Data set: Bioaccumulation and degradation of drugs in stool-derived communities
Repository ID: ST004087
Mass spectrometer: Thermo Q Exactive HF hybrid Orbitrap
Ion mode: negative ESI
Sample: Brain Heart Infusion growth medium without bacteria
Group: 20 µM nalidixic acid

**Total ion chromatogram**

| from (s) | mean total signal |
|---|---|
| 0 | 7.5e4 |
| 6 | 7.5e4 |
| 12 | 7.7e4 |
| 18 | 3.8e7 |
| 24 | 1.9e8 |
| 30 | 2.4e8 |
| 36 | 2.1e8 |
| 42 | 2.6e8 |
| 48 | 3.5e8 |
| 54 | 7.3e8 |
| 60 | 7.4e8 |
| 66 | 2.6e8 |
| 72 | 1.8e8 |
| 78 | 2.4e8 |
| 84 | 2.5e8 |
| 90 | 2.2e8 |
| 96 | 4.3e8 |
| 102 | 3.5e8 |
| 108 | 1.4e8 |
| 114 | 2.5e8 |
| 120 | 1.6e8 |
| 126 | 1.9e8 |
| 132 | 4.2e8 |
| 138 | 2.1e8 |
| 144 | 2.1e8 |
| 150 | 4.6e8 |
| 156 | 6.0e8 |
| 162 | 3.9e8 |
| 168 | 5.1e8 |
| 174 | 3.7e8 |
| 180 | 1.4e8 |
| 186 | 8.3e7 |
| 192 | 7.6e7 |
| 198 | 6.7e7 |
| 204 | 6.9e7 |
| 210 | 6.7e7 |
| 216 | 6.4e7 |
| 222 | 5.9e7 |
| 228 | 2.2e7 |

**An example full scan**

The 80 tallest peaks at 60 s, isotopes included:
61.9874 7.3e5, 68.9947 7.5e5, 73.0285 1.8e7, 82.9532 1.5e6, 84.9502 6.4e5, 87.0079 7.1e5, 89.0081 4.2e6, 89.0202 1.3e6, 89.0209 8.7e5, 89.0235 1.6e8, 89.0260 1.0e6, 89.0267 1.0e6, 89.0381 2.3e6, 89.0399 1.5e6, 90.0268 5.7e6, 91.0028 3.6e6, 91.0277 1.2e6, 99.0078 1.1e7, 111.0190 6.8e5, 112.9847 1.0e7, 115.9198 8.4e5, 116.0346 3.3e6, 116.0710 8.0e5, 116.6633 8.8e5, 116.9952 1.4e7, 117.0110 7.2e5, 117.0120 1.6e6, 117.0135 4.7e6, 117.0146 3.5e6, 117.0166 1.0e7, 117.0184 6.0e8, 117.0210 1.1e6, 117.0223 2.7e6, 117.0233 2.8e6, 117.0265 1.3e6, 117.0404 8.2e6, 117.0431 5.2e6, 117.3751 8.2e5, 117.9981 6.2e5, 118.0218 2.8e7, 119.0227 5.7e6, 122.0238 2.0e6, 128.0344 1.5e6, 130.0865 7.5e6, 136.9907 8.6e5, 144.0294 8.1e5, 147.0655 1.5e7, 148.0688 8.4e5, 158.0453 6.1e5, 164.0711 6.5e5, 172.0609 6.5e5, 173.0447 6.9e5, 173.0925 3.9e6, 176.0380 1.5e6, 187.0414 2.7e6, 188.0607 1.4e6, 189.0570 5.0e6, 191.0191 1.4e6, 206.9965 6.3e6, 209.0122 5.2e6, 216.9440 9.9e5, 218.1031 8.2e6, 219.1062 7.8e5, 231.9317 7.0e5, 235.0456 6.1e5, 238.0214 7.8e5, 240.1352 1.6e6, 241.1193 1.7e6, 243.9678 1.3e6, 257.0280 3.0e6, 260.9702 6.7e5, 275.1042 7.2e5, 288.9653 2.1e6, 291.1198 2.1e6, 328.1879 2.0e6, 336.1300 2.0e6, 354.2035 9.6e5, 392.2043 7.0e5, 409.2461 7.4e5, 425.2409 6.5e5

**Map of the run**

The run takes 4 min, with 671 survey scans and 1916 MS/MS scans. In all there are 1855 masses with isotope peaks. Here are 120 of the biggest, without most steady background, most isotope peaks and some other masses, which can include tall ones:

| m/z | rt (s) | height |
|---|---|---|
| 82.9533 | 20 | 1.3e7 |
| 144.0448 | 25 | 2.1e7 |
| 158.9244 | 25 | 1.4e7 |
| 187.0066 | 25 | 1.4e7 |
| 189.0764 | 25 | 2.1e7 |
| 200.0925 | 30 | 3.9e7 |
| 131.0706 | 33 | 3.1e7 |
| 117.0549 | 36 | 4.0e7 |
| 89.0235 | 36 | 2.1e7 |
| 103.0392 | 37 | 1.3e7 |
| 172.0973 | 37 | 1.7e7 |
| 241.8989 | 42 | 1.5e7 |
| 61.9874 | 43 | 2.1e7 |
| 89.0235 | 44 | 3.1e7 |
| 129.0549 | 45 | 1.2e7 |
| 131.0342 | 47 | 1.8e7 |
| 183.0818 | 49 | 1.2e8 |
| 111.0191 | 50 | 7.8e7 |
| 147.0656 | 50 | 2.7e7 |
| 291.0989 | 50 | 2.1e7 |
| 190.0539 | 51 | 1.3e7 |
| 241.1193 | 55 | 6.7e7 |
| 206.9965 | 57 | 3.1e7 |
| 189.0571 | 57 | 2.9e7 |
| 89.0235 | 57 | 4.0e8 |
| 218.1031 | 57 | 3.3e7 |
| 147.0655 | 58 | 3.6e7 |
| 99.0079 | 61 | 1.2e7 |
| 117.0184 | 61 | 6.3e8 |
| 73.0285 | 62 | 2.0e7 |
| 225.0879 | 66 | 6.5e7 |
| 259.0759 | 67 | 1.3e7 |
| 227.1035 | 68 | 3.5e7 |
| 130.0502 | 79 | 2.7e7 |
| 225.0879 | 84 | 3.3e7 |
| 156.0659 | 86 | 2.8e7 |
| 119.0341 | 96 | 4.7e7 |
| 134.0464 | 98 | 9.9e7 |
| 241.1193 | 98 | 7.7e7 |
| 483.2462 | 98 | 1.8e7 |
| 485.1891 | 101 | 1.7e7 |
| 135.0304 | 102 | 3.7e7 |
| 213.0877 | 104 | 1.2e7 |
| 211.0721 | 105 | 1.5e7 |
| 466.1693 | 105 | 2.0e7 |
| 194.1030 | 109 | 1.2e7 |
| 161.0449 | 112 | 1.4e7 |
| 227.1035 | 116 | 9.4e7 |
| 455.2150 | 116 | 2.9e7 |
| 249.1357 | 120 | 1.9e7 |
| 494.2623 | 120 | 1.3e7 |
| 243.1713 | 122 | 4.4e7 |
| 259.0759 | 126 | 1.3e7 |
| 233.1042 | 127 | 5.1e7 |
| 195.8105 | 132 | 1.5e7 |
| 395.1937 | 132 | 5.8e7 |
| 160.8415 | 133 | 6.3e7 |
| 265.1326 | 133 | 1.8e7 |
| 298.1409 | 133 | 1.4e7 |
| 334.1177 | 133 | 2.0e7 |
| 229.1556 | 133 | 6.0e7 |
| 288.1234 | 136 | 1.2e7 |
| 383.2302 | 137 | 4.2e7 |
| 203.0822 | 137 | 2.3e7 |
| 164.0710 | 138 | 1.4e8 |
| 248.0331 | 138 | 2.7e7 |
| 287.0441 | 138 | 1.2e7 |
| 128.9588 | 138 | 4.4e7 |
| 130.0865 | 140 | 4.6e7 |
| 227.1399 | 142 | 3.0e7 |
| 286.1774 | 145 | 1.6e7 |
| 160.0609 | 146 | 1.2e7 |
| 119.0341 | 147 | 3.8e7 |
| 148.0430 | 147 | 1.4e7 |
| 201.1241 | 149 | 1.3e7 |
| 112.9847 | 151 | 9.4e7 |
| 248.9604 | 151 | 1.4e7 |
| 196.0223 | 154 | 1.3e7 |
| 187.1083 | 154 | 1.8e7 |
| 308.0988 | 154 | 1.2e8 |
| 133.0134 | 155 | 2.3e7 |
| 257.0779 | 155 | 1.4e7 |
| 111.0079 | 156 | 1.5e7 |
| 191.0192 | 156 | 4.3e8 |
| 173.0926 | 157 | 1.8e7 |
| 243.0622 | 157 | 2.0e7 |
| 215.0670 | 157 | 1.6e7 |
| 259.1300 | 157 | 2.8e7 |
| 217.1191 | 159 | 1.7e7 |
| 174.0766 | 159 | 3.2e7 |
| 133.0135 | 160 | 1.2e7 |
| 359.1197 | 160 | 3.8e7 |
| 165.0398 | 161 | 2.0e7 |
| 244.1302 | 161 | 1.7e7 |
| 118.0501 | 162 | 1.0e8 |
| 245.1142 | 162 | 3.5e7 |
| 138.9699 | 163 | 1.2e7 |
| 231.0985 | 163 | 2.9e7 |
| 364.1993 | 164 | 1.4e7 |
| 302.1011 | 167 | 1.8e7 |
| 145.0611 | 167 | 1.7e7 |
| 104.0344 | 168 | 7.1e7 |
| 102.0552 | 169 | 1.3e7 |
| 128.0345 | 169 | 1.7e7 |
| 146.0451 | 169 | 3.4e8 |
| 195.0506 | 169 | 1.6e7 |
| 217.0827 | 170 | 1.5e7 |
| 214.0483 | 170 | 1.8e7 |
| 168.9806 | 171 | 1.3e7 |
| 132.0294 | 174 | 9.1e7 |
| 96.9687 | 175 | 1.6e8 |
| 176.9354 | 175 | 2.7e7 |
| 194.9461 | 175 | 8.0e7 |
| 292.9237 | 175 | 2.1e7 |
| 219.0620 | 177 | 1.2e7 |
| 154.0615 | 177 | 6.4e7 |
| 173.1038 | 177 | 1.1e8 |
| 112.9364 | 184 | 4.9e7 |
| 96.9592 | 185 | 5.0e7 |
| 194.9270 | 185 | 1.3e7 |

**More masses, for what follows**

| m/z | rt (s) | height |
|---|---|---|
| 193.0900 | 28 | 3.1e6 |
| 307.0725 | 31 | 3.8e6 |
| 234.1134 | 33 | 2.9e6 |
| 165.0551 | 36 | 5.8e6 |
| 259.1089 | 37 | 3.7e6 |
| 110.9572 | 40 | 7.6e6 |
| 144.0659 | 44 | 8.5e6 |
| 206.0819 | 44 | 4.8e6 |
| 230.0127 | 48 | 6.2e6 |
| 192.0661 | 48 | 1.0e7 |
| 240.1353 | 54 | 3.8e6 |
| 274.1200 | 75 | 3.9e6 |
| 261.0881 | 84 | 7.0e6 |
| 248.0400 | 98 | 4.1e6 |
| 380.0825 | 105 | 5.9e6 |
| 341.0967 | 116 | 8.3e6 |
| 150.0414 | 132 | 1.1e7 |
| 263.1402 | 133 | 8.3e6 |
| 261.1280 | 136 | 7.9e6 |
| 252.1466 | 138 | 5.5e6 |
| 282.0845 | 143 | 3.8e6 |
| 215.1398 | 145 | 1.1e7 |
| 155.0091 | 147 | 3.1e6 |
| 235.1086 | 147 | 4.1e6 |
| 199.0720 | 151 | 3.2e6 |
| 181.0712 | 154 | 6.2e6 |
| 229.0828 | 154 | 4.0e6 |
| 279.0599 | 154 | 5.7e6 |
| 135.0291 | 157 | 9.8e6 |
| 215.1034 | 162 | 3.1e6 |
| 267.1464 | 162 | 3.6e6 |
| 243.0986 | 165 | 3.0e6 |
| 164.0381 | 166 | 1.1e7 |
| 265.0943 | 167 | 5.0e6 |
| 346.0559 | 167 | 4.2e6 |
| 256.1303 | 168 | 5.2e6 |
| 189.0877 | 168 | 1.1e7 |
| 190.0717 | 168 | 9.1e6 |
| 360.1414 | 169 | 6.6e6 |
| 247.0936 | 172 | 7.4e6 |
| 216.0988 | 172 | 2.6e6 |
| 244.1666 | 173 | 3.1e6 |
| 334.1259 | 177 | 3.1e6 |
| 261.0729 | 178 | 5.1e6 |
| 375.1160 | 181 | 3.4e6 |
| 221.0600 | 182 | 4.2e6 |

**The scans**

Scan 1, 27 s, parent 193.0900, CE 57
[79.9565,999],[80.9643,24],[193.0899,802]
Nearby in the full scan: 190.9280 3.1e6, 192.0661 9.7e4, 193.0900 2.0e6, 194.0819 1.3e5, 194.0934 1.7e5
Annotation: [M-H]- of C8H18O3S; best candidate, uncertain: octane-1-sulfonic acid, CCCCCCCCS(=O)(=O)O. (p = 0.66). Likely class: Organic sulfonic acids and derivatives.
Ranked candidates for C8H18O3S [M-H]-: octane-1-sulfonic acid, CCCCCCCCS(=O)(=O)O: 66%; other: 34%

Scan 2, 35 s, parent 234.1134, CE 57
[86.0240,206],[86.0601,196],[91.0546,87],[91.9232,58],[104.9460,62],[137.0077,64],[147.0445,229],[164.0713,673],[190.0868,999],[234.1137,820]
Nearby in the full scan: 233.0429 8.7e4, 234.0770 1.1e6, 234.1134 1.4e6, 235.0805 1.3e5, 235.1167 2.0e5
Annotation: Likely Phe-C4:0, CCCC(=O)NC(Cc1ccccc1)C(=O)O (C13H17NO3, [M-H]-). (p = 0.77). Likely class: Carboxylic acids and derivatives.
Annotated peaks: 86.0240 C3H4NO2-; 86.0601 C4H8NO- (*NC(=O)CCC); 91.0546 C7H7- (*Cc1ccccc1); 147.0445 C9H7O2- (*C(Cc1ccccc1)C(=O)O); 164.0713 C9H10NO2- (*NC(Cc1ccccc1)C(=O)O); 190.0868 C11H12NO2- (C2H4O lost); 234.1137 C13H16NO3- precursor
Ranked candidates for C13H17NO3 [M-H]-: Phe-C4:0, CCCC(=O)NC(Cc1ccccc1)C(=O)O: 77%; 2-(2-methylpropanoylamino)-3-phenylpropanoic acid, CC(C)C(=O)NC(Cc1ccccc1)C(=O)O: 10%; other: 13%

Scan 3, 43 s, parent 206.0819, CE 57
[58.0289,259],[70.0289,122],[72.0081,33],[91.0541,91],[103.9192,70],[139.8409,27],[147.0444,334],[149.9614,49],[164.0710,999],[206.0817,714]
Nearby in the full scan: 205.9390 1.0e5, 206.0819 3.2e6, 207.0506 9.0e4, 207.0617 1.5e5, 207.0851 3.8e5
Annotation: Neutral formula C11H13NO3 ([M-H]-); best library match N-acetylphenylalanine, SMILES c1ccccc1CC(NC(C)=O)C(=O)O. Compound class: Carboxylic acids and derivatives.
Annotated peaks: 58.0289 C2H4NO-; 70.0289 C3H4NO-; 72.0081 C2H2NO2-; 91.0541 C7H7- (*Cc1ccccc1); 147.0444 C9H7O2- (*C(Cc1ccccc1)C(=O)O); 164.0710 C9H10NO2- (C2H2O lost); 206.0817 C11H12NO3- precursor

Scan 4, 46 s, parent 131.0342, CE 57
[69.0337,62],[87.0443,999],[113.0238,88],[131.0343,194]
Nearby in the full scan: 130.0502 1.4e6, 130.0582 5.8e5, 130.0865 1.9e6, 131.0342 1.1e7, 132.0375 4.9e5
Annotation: [M-H]- of C5H8O4; best candidate, uncertain: Glutaric acid, O=C(O)CCCC(=O)O. (p = 0.65).
Annotated peaks: 69.0337 C4H5O- (CH2O3 lost); 87.0443 C4H7O2- (CO2 lost); 113.0238 C5H5O3- (H2O lost); 131.0343 C5H7O4- precursor
Ranked candidates for C5H8O4 [M-H]-: Glutaric acid, O=C(O)CCCC(=O)O: 65%; Methylsuccinic acid, CC(CC(=O)O)C(=O)O: 4%; 2-hydroxy-2-methyl-3-oxobutanoic acid, CC(=O)C(C)(O)C(=O)O: 3%; other: 28%

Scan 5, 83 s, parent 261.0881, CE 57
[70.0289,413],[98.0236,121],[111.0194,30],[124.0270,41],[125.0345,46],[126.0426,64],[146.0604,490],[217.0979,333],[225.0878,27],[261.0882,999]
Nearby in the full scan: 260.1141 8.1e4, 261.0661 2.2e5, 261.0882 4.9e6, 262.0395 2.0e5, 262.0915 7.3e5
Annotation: Tentatively O=C(O)CC1NC(=O)C(Cc2ccccc2)NC1=O or a related isomer (C13H14N2O4, [M-H]-). (p = 0.67). Likely class: Carboxylic acids and derivatives.
Annotated peaks: 70.0289 C3H4NO-; 98.0236 C4H4NO2-; 111.0194 C4H3N2O2-; 125.0345 C5H5N2O2-; 146.0604 C9H8NO-; 217.0979 C12H13N2O2- (CO2 lost); 261.0882 C13H13N2O4- precursor

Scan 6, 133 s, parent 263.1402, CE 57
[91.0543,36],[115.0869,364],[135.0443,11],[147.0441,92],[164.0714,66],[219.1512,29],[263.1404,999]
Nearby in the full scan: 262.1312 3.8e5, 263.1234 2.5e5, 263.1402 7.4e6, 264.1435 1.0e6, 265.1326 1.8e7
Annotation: Neutral formula C14H20N2O3 ([M-H]-); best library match Valylphenylalanine, SMILES CC(C)C(N)C(=O)NC(Cc1ccccc1)C(=O)O. Regioisomers cannot be ruled out by MS2. Belongs to Carboxylic acids and derivatives.
Annotated peaks: 91.0543 C7H7- (*Cc1ccccc1); 115.0869 C5H11N2O- (*NC(=O)C(N)C(C)C); 147.0441 C9H7O2- (*C(Cc1ccccc1)C(=O)O); 164.0714 C9H10NO2- (*NC(Cc1ccccc1)C(=O)O); 263.1404 C14H19N2O3- precursor

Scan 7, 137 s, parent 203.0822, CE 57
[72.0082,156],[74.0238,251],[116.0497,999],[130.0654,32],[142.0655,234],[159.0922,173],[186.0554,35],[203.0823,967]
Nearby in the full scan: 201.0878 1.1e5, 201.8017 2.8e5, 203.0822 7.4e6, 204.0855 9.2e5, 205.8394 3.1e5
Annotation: Tryptophan, C11H12N2O2, [M-H]-, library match (level 2). SMILES NC(Cc1c[nH]c2ccccc12)C(=O)O.
Annotated peaks: 72.0082 C2H2NO2-; 74.0238 C2H4NO2- glycinate; 116.0497 C8H6N- (*c1c[nH]c2ccccc12); 130.0654 C9H8N- (*Cc1c[nH]c2ccccc12); 142.0655 C10H8N- (CH3NO2 lost); 159.0922 C10H11N2- (CO2 lost); 186.0554 C11H8NO2- (NH3 lost); 203.0823 C11H11N2O2- precursor

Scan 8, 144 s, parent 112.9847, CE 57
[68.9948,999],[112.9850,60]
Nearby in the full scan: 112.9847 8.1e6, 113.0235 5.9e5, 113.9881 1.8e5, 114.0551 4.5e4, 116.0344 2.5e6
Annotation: Likely Trifluoroacetic acid, O=C(O)C(F)(F)F (C2HF3O2, [M-H]-). (p = 0.82). Likely class: Carboxylic acids and derivatives.
Annotated peaks: 68.9948 CF3- (CO2 lost); 112.9850 C2F3O2- precursor
Ranked candidates for C2HF3O2 [M-H]-: Trifluoroacetic acid, O=C(O)C(F)(F)F: 82%; other: 18%

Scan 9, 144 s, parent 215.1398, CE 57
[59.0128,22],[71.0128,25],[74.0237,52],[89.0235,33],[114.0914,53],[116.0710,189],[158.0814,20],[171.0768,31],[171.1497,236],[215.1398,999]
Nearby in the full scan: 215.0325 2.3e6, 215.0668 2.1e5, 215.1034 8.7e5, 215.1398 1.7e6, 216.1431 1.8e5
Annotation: Tentatively Valylvaline, CC(C)C(N)C(=O)NC(C(=O)O)C(C)C or a related isomer (C10H20N2O3, [M-H]-). (p = 0.54) The spectrum may be mixed.
Annotated peaks: 59.0128 C2H3O2-; 71.0128 C3H3O2-; 74.0237 C2H4NO2-; 89.0235 C3H5O3-; 114.0914 C6H12NO-; 116.0710 C5H10NO2- (C5H9NO lost); 158.0814 C7H12NO3- (C3H7N lost); 171.0768 C7H11N2O3- (C3H8 lost); 171.1497 C9H19N2O- (CO2 lost); 215.1398 C10H19N2O3- precursor

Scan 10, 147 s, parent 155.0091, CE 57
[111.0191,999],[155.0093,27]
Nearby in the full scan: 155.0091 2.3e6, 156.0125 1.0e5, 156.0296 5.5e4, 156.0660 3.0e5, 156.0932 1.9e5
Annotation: [M-H]- of C5H4N2O4; best candidate, uncertain: Orotic acid, O=C(O)c1cc(O)nc(O)n1. (p = 0.56). Likely class: Diazines.
Annotated peaks: 111.0191 C4H3N2O2- (CO2 lost); 155.0093 C5H3N2O4- precursor
Ranked candidates for C5H4N2O4 [M-H]-: Orotic acid, O=C(O)c1cc(O)nc(O)n1: 56%; other: 44%

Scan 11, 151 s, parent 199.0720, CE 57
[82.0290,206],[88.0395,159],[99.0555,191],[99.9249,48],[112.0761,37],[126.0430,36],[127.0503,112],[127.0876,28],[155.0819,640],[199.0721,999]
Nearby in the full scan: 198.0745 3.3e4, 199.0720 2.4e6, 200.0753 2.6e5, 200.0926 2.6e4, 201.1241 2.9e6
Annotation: [M-H]- of C8H12N2O4; probably 2-[[(2S)-5-oxopyrrolidine-2-carbonyl]amino]propanoic acid, CC(NC(=O)C1CCC(=O)N1)C(=O)O or a near isomer. (p = 0.73). Likely class: Carboxylic acids and derivatives.
Annotated peaks: 82.0290 C4H4NO-; 88.0395 C3H6NO2-; 99.0555 C4H7N2O-; 112.0761 C6H10NO- (C2HNO3 lost); 127.0503 C5H7N2O2- (C3H4O2 lost); 127.0876 C6H11N2O- (C2O3 lost); 155.0819 C7H11N2O2- (CO2 lost); 199.0721 C8H11N2O4- precursor

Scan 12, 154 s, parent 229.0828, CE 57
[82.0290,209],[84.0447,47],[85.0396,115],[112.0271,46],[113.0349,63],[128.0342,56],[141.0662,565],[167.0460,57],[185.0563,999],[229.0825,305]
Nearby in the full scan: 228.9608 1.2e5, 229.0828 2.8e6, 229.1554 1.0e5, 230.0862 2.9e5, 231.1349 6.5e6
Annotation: [M-H]- of C9H14N2O5; probably CC(O)C(NC(=O)C1CCC(=O)N1)C(=O)O or a near isomer. (p = 0.72). Likely class: Carboxylic acids and derivatives.
Annotated peaks: 82.0290 C4H4NO-; 84.0447 C4H6NO-; 85.0396 C3H5N2O-; 113.0349 C4H5N2O2-; 128.0342 C5H6NO3-; 141.0662 C6H9N2O2- (C3H4O3 lost); 167.0460 C7H7N2O3- (C2H6O2 lost); 185.0563 C7H9N2O4- (C2H4O lost); 229.0825 C9H13N2O5- precursor

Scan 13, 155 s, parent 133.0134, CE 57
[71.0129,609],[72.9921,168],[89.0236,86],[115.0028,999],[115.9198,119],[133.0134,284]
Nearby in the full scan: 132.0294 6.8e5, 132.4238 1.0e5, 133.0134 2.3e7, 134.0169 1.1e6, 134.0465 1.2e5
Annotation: [M-H]- of Malic acid (C4H6O5); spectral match. OC(=O)C(O)CC(=O)O. Belongs to Organic acids and derivatives / Hydroxy acids and derivatives.
Annotated peaks: 71.0129 C3H3O2- (CH2O3 lost); 72.9921 C2HO3- (C2H4O2 lost); 89.0236 C3H5O3- (CO2 lost); 115.0028 C4H3O4- (H2O lost); 133.0134 C4H5O5- precursor

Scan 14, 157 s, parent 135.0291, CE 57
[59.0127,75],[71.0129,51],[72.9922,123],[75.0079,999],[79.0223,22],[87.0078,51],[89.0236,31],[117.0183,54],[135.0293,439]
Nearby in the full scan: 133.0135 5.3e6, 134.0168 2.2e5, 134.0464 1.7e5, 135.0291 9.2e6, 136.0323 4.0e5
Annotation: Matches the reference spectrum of Threonic acid. Formula C4H8O5, ion [M-H]-, structure O=C(O)C(O)C(O)CO. Belongs to Organic oxygen compounds / Organooxygen compounds.
Annotated peaks: 59.0127 C2H3O2- acetate or sugar cross-ring ion; 71.0129 C3H3O2- (CH2O2 + H2O lost); 72.9922 C2HO3- (C2H6O2 lost); 75.0079 C2H3O3- (C2H4O2 lost); 87.0078 C3H3O3- (CH4O2 lost); 89.0236 C3H5O3- (CH2O2 lost); 117.0183 C4H5O4- (H2O lost); 135.0293 C4H7O5- precursor

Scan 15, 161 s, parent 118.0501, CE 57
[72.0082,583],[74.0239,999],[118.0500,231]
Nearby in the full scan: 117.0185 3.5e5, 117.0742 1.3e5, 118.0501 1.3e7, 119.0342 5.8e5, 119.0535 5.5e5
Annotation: Best structure, with high confidence: threonine, CC(O)C(N)C(=O)O (C4H9NO3, [M-H]-). (p = 0.93). Likely class: Carboxylic acids and derivatives.
Annotated peaks: 72.0082 C2H2NO2- (C2H6O lost); 74.0239 C2H4NO2- glycinate; 118.0500 C4H8NO3- precursor
Ranked candidates for C4H9NO3 [M-H]-: threonine, CC(O)C(N)C(=O)O: 93%; other: 7%

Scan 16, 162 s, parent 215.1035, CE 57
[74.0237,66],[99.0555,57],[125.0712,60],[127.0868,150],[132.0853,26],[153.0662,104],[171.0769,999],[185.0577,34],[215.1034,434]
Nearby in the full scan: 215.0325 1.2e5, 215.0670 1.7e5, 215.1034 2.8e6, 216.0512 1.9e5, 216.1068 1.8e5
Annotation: [M-H]- of C9H16N2O4; probably prolylthreonine, CC(O)C(NC(=O)C1CCCN1)C(=O)O or a near isomer. (p = 0.74). Likely class: Carboxylic acids and derivatives.
Annotated peaks: 74.0237 C2H4NO2-; 99.0555 C4H7N2O-; 125.0712 C6H9N2O- (C3H6O3 lost); 127.0868 C6H11N2O- (C3H4O3 lost); 153.0662 C7H9N2O2- (C2H6O2 lost); 171.0769 C7H11N2O3- (C2H4O lost); 215.1034 C9H15N2O4- precursor

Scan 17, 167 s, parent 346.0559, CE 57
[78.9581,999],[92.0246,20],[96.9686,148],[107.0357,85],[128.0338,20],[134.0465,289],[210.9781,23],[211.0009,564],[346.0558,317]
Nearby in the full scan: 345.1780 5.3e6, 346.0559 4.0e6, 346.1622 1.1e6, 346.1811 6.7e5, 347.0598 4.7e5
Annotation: [M-H]-, C10H14N5O7P, O1C(CO)C(OP(=O)(O)O)C(O)C1n1cnc2c(N)ncnc21, 3'-AMP [level 2] Ambiguous: adenosine 5'-monophosphate (Nc1ncnc2c1ncn2C1OC(COP(=O)(O)O)C(O)C1O) fits too.
Annotated peaks: 78.9581 O3P-; 96.9686 H2O4P-; 346.0558 C10H13N5O7P- precursor

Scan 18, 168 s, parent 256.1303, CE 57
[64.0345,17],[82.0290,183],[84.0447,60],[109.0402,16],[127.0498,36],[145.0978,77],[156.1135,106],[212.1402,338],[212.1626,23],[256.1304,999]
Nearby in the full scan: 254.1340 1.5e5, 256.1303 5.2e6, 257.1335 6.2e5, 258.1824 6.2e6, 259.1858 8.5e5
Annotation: Tentatively PyroGlu-Lys, NCCCCC(NC(=O)C1CCC(=O)N1)C(=O)O or a related isomer (C11H19N3O4, [M-H]-). (p = 0.69). Likely class: Carboxylic acids and derivatives.
Annotated peaks: 82.0290 C4H4NO-; 84.0447 C4H6NO-; 109.0402 C5H5N2O-; 127.0498 C5H7N2O2-; 145.0978 C6H13N2O2-; 156.1135 C7H14N3O-; 212.1402 C10H18N3O2- (CO2 lost); 256.1304 C11H18N3O4- precursor

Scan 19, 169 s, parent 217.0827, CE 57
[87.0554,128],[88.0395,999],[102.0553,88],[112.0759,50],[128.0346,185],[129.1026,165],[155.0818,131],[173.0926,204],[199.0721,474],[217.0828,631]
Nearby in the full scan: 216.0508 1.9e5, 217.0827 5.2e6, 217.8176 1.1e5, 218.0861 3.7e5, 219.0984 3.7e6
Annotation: [M-H]- of C8H14N2O5; probably Alanine glutamate, CC(N)C(=O)NC(CCC(=O)O)C(=O)O or a near isomer. (p = 0.76). Likely class: Carboxylic acids and derivatives.
Annotated peaks: 87.0554 C3H7N2O-; 88.0395 C3H6NO2-; 102.0553 C4H8NO2-; 112.0759 C6H10NO-; 128.0346 C5H6NO3- (C3H7NO2 lost); 129.1026 C6H13N2O- (C2O4 lost); 155.0818 C7H11N2O2- (CH2O3 lost); 173.0926 C7H13N2O3- (CO2 lost); 199.0721 C8H11N2O4- (H2O lost); 217.0828 C8H13N2O5- precursor

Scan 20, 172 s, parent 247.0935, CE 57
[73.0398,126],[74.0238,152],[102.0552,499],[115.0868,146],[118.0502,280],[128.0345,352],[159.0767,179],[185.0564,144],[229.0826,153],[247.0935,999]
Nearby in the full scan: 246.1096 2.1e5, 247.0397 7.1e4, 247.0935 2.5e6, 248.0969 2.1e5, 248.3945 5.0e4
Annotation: Tentatively Thr-Glu, CC(O)C(N)C(=O)NC(CCC(=O)O)C(=O)O or a related isomer (C9H16N2O6, [M-H]-). (p = 0.66).
Annotated peaks: 73.0398 C2H5N2O-; 74.0238 C2H4NO2-; 102.0552 C4H8NO2-; 115.0868 C5H11N2O-; 118.0502 C4H8NO3-; 128.0345 C5H6NO3-; 159.0767 C6H11N2O3- (C3H4O3 lost); 185.0564 C7H9N2O4- (C2H6O2 lost); 229.0826 C9H13N2O5- (H2O lost); 247.0935 C9H15N2O6- precursor

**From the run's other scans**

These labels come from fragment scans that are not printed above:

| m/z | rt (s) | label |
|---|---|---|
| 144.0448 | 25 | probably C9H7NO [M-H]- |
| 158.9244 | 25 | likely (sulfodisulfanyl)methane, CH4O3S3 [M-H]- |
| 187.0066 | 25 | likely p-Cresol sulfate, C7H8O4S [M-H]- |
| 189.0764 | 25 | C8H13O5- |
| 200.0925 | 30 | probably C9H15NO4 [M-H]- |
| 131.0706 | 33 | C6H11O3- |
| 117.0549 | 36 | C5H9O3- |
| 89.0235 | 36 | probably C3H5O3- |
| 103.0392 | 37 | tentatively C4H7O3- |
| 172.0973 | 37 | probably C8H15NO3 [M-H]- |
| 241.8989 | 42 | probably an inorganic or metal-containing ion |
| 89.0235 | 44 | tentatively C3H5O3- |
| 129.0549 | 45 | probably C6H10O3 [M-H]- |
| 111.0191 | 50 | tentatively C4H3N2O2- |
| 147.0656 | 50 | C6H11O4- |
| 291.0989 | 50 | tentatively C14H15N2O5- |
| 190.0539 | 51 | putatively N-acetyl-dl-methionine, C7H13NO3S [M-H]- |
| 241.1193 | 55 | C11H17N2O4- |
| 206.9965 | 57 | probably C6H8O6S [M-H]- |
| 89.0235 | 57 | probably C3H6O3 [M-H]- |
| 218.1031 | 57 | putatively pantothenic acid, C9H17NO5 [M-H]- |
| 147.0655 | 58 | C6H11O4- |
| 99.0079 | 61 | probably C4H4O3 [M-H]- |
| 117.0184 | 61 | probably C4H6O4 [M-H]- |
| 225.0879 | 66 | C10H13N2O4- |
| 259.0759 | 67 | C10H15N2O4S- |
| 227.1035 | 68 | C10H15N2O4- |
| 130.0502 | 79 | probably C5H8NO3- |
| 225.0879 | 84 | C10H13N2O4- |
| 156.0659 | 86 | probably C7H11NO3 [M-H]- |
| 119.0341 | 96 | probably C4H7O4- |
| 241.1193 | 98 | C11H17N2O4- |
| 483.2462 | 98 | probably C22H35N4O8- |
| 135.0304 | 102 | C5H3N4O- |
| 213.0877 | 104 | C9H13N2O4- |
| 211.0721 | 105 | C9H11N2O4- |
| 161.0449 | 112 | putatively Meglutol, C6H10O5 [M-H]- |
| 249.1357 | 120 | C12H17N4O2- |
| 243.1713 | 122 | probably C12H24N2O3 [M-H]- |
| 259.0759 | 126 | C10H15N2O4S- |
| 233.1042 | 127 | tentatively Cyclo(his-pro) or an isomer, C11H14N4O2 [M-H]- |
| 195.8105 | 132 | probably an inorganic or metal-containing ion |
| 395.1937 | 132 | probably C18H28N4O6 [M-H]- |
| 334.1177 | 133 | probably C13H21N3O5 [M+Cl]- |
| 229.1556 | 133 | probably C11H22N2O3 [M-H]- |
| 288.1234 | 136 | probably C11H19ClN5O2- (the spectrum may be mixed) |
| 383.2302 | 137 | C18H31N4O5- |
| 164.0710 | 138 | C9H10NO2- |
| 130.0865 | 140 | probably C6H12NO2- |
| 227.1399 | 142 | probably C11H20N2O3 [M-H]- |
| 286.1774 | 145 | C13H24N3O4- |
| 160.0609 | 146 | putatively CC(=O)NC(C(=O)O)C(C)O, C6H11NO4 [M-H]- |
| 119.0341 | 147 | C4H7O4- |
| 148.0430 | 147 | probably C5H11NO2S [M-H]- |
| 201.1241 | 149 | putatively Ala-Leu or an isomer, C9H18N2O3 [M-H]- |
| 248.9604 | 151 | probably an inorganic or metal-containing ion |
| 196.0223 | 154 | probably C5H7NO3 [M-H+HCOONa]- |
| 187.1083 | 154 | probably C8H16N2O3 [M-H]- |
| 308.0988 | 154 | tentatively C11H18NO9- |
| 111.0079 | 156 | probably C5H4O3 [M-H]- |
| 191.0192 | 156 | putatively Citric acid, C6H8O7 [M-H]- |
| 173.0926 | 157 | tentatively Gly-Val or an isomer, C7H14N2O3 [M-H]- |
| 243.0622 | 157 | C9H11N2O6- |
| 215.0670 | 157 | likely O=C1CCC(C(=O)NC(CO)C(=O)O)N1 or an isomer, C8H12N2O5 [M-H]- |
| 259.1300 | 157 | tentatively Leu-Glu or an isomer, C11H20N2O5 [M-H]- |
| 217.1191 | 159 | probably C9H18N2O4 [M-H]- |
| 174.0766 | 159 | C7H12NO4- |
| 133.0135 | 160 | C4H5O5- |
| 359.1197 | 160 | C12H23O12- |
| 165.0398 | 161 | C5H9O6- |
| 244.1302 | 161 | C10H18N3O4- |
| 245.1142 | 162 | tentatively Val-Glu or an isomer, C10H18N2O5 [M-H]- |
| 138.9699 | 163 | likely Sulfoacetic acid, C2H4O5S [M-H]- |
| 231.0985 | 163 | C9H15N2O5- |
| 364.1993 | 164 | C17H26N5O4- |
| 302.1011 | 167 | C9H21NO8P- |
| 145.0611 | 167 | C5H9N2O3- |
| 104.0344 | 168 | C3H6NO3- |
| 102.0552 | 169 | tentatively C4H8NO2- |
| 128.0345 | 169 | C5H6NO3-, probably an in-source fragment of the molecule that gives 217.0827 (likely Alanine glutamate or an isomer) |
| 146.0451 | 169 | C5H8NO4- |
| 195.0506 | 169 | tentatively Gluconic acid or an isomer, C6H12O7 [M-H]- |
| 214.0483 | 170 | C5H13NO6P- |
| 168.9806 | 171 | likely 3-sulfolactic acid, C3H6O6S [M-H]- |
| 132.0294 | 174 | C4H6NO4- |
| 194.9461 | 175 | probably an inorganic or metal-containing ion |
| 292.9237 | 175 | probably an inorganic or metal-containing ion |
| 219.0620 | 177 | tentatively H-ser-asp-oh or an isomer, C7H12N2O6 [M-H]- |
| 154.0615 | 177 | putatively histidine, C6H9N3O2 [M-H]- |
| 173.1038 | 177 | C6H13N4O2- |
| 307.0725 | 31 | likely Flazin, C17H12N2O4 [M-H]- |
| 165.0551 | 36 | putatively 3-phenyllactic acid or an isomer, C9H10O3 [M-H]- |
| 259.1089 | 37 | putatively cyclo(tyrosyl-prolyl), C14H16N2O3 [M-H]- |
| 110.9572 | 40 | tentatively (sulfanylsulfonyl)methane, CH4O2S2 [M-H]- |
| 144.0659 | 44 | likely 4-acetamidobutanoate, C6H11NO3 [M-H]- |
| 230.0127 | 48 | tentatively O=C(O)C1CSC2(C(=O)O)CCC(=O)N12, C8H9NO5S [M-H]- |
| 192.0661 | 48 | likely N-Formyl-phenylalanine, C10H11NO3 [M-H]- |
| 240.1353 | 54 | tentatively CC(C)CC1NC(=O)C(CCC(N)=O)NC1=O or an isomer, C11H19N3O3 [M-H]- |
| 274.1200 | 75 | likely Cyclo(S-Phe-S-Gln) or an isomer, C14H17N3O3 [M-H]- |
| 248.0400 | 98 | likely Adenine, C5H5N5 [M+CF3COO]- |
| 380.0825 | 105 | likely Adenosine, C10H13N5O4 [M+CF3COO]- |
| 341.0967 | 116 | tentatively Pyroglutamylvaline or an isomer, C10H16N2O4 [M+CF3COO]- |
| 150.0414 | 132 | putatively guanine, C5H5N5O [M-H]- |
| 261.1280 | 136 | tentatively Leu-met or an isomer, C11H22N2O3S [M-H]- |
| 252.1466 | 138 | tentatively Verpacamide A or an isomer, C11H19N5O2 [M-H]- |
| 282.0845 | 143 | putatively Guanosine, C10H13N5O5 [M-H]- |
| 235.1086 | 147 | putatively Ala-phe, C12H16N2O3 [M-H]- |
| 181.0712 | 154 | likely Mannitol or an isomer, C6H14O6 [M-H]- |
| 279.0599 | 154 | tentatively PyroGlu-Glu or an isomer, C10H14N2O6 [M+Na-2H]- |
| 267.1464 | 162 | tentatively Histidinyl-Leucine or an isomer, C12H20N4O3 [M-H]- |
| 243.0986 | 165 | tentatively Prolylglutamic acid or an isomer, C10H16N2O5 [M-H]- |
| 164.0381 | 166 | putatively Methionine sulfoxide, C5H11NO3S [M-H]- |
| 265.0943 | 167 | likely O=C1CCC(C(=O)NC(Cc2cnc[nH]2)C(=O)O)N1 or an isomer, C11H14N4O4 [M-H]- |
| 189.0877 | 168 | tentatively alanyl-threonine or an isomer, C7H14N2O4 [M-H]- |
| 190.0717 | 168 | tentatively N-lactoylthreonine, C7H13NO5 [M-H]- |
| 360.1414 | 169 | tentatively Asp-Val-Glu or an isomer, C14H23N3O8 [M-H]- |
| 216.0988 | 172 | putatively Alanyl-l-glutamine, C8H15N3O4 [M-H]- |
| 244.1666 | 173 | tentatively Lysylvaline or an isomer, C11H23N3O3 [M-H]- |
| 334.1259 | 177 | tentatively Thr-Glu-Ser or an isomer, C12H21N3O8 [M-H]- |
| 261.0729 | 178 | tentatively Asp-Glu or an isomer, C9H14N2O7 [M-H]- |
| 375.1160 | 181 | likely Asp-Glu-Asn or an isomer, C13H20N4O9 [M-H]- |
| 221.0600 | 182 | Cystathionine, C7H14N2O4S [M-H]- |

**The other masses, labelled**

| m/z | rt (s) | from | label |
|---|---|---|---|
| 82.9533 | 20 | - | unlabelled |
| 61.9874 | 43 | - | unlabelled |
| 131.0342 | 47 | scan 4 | tentatively Glutaric acid, C5H8O4 [M-H]- |
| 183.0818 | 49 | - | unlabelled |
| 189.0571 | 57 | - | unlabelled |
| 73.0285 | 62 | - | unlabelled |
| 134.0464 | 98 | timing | probably [M-H]- of the molecule that gives 248.0400 (likely Adenine) |
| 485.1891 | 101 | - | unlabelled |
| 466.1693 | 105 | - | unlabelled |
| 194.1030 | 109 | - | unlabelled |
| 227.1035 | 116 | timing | probably [M-H]- of the molecule that gives 341.0967 (tentatively Pyroglutamylvaline or an isomer) |
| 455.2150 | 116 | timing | probably [2M-H]- of the molecule that gives 341.0967 (tentatively Pyroglutamylvaline or an isomer) |
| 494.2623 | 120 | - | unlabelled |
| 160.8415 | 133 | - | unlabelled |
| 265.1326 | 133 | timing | probably [M+Cl]- of the molecule that gives 229.1556 (C11H22N2O3) |
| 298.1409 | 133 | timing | probably [M-H]- of the molecule that gives 334.1177 (C13H21N3O5) |
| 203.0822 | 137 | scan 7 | putatively Tryptophan, C11H12N2O2 [M-H]- |
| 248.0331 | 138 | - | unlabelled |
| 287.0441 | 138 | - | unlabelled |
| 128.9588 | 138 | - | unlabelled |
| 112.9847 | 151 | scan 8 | likely Trifluoroacetic acid, C2HF3O2 [M-H]-, usually a lab contaminant |
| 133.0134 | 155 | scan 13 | putatively Malic acid, C4H6O5 [M-H]- |
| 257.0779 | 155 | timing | probably [M-H]- of the molecule that gives 279.0599 (tentatively PyroGlu-Glu or an isomer) |
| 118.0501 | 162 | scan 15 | threonine, C4H9NO3 [M-H]- |
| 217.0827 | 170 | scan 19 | likely Alanine glutamate or an isomer, C8H14N2O5 [M-H]- |
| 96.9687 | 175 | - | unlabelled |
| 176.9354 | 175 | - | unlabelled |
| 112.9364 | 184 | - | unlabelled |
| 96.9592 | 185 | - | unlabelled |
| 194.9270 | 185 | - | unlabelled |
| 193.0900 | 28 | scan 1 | tentatively octane-1-sulfonic acid, C8H18O3S [M-H]-, usually a lab contaminant |
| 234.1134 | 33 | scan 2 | likely Phe-C4:0, C13H17NO3 [M-H]- |
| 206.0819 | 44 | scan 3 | putatively N-acetylphenylalanine, C11H13NO3 [M-H]- |
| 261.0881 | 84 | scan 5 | tentatively O=C(O)CC1NC(=O)C(Cc2ccccc2)NC1=O or an isomer, C13H14N2O4 [M-H]- |
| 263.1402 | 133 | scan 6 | putatively Valylphenylalanine, C14H20N2O3 [M-H]- |
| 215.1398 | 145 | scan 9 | tentatively Valylvaline or an isomer, C10H20N2O3 [M-H]- (the spectrum may be mixed) |
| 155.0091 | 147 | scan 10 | tentatively Orotic acid, C5H4N2O4 [M-H]- |
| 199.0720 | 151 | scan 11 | likely 2-[[(2S)-5-oxopyrrolidine-2-carbonyl]amino]propanoic acid or an isomer, C8H12N2O4 [M-H]- |
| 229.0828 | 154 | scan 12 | likely CC(O)C(NC(=O)C1CCC(=O)N1)C(=O)O or an isomer, C9H14N2O5 [M-H]- |
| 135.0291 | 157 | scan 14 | putatively Threonic acid, C4H8O5 [M-H]- |
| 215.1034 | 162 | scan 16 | likely prolylthreonine or an isomer, C9H16N2O4 [M-H]- |
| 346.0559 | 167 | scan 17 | putatively 3'-AMP or an isomer, C10H14N5O7P [M-H]- |
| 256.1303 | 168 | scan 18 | tentatively PyroGlu-Lys or an isomer, C11H19N3O4 [M-H]- |
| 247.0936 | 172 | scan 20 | tentatively Thr-Glu or an isomer, C9H16N2O6 [M-H]- |

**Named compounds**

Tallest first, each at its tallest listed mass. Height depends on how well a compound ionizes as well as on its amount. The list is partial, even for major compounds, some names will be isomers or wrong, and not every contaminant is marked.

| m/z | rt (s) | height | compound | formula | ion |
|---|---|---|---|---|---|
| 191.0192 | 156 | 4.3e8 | putatively Citric acid | C6H8O7 | [M-H]- |
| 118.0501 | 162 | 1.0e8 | threonine | C4H9NO3 | [M-H]- |
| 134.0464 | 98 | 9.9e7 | likely Adenine | C5H5N5 | probably [M-H]- |
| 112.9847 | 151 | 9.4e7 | likely Trifluoroacetic acid, usually a lab contaminant | C2HF3O2 | [M-H]- |
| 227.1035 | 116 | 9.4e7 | tentatively Pyroglutamylvaline or an isomer | C10H16N2O4 | probably [M-H]- |
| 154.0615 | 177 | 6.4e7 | putatively histidine | C6H9N3O2 | [M-H]- |
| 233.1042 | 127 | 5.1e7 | tentatively Cyclo(his-pro) or an isomer | C11H14N4O2 | [M-H]- |
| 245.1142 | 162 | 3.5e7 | tentatively Val-Glu or an isomer | C10H18N2O5 | [M-H]- |
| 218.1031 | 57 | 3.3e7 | putatively pantothenic acid | C9H17NO5 | [M-H]- |
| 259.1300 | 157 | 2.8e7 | tentatively Leu-Glu or an isomer | C11H20N2O5 | [M-H]- |
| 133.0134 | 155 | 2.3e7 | putatively Malic acid | C4H6O5 | [M-H]- |
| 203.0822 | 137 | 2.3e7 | putatively Tryptophan | C11H12N2O2 | [M-H]- |
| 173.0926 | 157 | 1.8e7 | tentatively Gly-Val or an isomer | C7H14N2O3 | [M-H]- |
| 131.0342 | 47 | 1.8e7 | tentatively Glutaric acid | C5H8O4 | [M-H]- |
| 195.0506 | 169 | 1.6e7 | tentatively Gluconic acid or an isomer | C6H12O7 | [M-H]- |
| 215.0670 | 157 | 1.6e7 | likely O=C1CCC(C(=O)NC(CO)C(=O)O)N1 or an isomer | C8H12N2O5 | [M-H]- |
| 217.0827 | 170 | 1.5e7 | likely Alanine glutamate or an isomer | C8H14N2O5 | [M-H]- |
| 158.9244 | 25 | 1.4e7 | likely (sulfodisulfanyl)methane | CH4O3S3 | [M-H]- |
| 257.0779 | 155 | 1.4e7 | tentatively PyroGlu-Glu or an isomer | C10H14N2O6 | probably [M-H]- |
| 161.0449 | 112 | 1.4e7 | putatively Meglutol | C6H10O5 | [M-H]- |
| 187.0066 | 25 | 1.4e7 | likely p-Cresol sulfate | C7H8O4S | [M-H]- |
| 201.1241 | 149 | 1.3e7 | putatively Ala-Leu or an isomer | C9H18N2O3 | [M-H]- |
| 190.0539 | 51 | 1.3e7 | putatively N-acetyl-dl-methionine | C7H13NO3S | [M-H]- |
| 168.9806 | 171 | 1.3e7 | likely 3-sulfolactic acid | C3H6O6S | [M-H]- |
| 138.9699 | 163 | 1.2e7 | likely Sulfoacetic acid | C2H4O5S | [M-H]- |
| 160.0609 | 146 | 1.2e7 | putatively CC(=O)NC(C(=O)O)C(C)O | C6H11NO4 | [M-H]- |
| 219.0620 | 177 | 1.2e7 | tentatively H-ser-asp-oh or an isomer | C7H12N2O6 | [M-H]- |
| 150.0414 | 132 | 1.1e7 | putatively guanine | C5H5N5O | [M-H]- |
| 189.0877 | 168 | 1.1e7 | tentatively alanyl-threonine or an isomer | C7H14N2O4 | [M-H]- |
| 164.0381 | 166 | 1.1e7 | putatively Methionine sulfoxide | C5H11NO3S | [M-H]- |
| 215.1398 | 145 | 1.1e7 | tentatively Valylvaline or an isomer (the spectrum may be mixed) | C10H20N2O3 | [M-H]- |
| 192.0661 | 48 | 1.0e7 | likely N-Formyl-phenylalanine | C10H11NO3 | [M-H]- |
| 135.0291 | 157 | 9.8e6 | putatively Threonic acid | C4H8O5 | [M-H]- |
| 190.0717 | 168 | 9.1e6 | tentatively N-lactoylthreonine | C7H13NO5 | [M-H]- |
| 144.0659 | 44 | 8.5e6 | likely 4-acetamidobutanoate | C6H11NO3 | [M-H]- |
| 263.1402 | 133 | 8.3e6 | putatively Valylphenylalanine | C14H20N2O3 | [M-H]- |
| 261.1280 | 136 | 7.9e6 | tentatively Leu-met or an isomer | C11H22N2O3S | [M-H]- |
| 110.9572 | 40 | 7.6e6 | tentatively (sulfanylsulfonyl)methane | CH4O2S2 | [M-H]- |
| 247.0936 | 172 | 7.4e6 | tentatively Thr-Glu or an isomer | C9H16N2O6 | [M-H]- |
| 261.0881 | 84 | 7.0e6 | tentatively O=C(O)CC1NC(=O)C(Cc2ccccc2)NC1=O or an isomer | C13H14N2O4 | [M-H]- |
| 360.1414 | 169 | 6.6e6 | tentatively Asp-Val-Glu or an isomer | C14H23N3O8 | [M-H]- |
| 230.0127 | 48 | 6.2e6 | tentatively O=C(O)C1CSC2(C(=O)O)CCC(=O)N12 | C8H9NO5S | [M-H]- |
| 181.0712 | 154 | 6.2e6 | likely Mannitol or an isomer | C6H14O6 | [M-H]- |
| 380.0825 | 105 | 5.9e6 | likely Adenosine | C10H13N5O4 | [M+CF3COO]- |
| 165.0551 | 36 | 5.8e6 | putatively 3-phenyllactic acid or an isomer | C9H10O3 | [M-H]- |
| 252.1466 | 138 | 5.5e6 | tentatively Verpacamide A or an isomer | C11H19N5O2 | [M-H]- |
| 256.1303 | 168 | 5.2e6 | tentatively PyroGlu-Lys or an isomer | C11H19N3O4 | [M-H]- |
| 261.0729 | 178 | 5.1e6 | tentatively Asp-Glu or an isomer | C9H14N2O7 | [M-H]- |
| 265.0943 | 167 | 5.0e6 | likely O=C1CCC(C(=O)NC(Cc2cnc[nH]2)C(=O)O)N1 or an isomer | C11H14N4O4 | [M-H]- |
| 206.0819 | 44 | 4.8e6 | putatively N-acetylphenylalanine | C11H13NO3 | [M-H]- |
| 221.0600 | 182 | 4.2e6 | Cystathionine | C7H14N2O4S | [M-H]- |
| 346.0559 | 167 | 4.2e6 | putatively 3'-AMP or an isomer | C10H14N5O7P | [M-H]- |
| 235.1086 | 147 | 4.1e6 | putatively Ala-phe | C12H16N2O3 | [M-H]- |
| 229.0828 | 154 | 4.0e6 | likely CC(O)C(NC(=O)C1CCC(=O)N1)C(=O)O or an isomer | C9H14N2O5 | [M-H]- |
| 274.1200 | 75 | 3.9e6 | likely Cyclo(S-Phe-S-Gln) or an isomer | C14H17N3O3 | [M-H]- |
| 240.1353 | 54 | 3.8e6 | tentatively CC(C)CC1NC(=O)C(CCC(N)=O)NC1=O or an isomer | C11H19N3O3 | [M-H]- |
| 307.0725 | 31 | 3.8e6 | likely Flazin | C17H12N2O4 | [M-H]- |
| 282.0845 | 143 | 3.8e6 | putatively Guanosine | C10H13N5O5 | [M-H]- |
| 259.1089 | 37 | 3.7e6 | putatively cyclo(tyrosyl-prolyl) | C14H16N2O3 | [M-H]- |
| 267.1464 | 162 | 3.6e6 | tentatively Histidinyl-Leucine or an isomer | C12H20N4O3 | [M-H]- |
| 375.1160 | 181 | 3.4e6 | likely Asp-Glu-Asn or an isomer | C13H20N4O9 | [M-H]- |
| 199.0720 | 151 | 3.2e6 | likely 2-[[(2S)-5-oxopyrrolidine-2-carbonyl]amino]propanoic acid or an isomer | C8H12N2O4 | [M-H]- |
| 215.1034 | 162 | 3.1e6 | likely prolylthreonine or an isomer | C9H16N2O4 | [M-H]- |
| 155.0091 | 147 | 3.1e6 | tentatively Orotic acid | C5H4N2O4 | [M-H]- |
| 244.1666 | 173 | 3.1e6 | tentatively Lysylvaline or an isomer | C11H23N3O3 | [M-H]- |
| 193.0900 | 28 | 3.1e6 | tentatively octane-1-sulfonic acid, usually a lab contaminant | C8H18O3S | [M-H]- |
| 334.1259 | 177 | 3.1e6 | tentatively Thr-Glu-Ser or an isomer | C12H21N3O8 | [M-H]- |
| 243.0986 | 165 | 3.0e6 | tentatively Prolylglutamic acid or an isomer | C10H16N2O5 | [M-H]- |
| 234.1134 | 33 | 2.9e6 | likely Phe-C4:0 | C13H17NO3 | [M-H]- |
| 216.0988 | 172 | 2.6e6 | putatively Alanyl-l-glutamine | C8H15N3O4 | [M-H]- |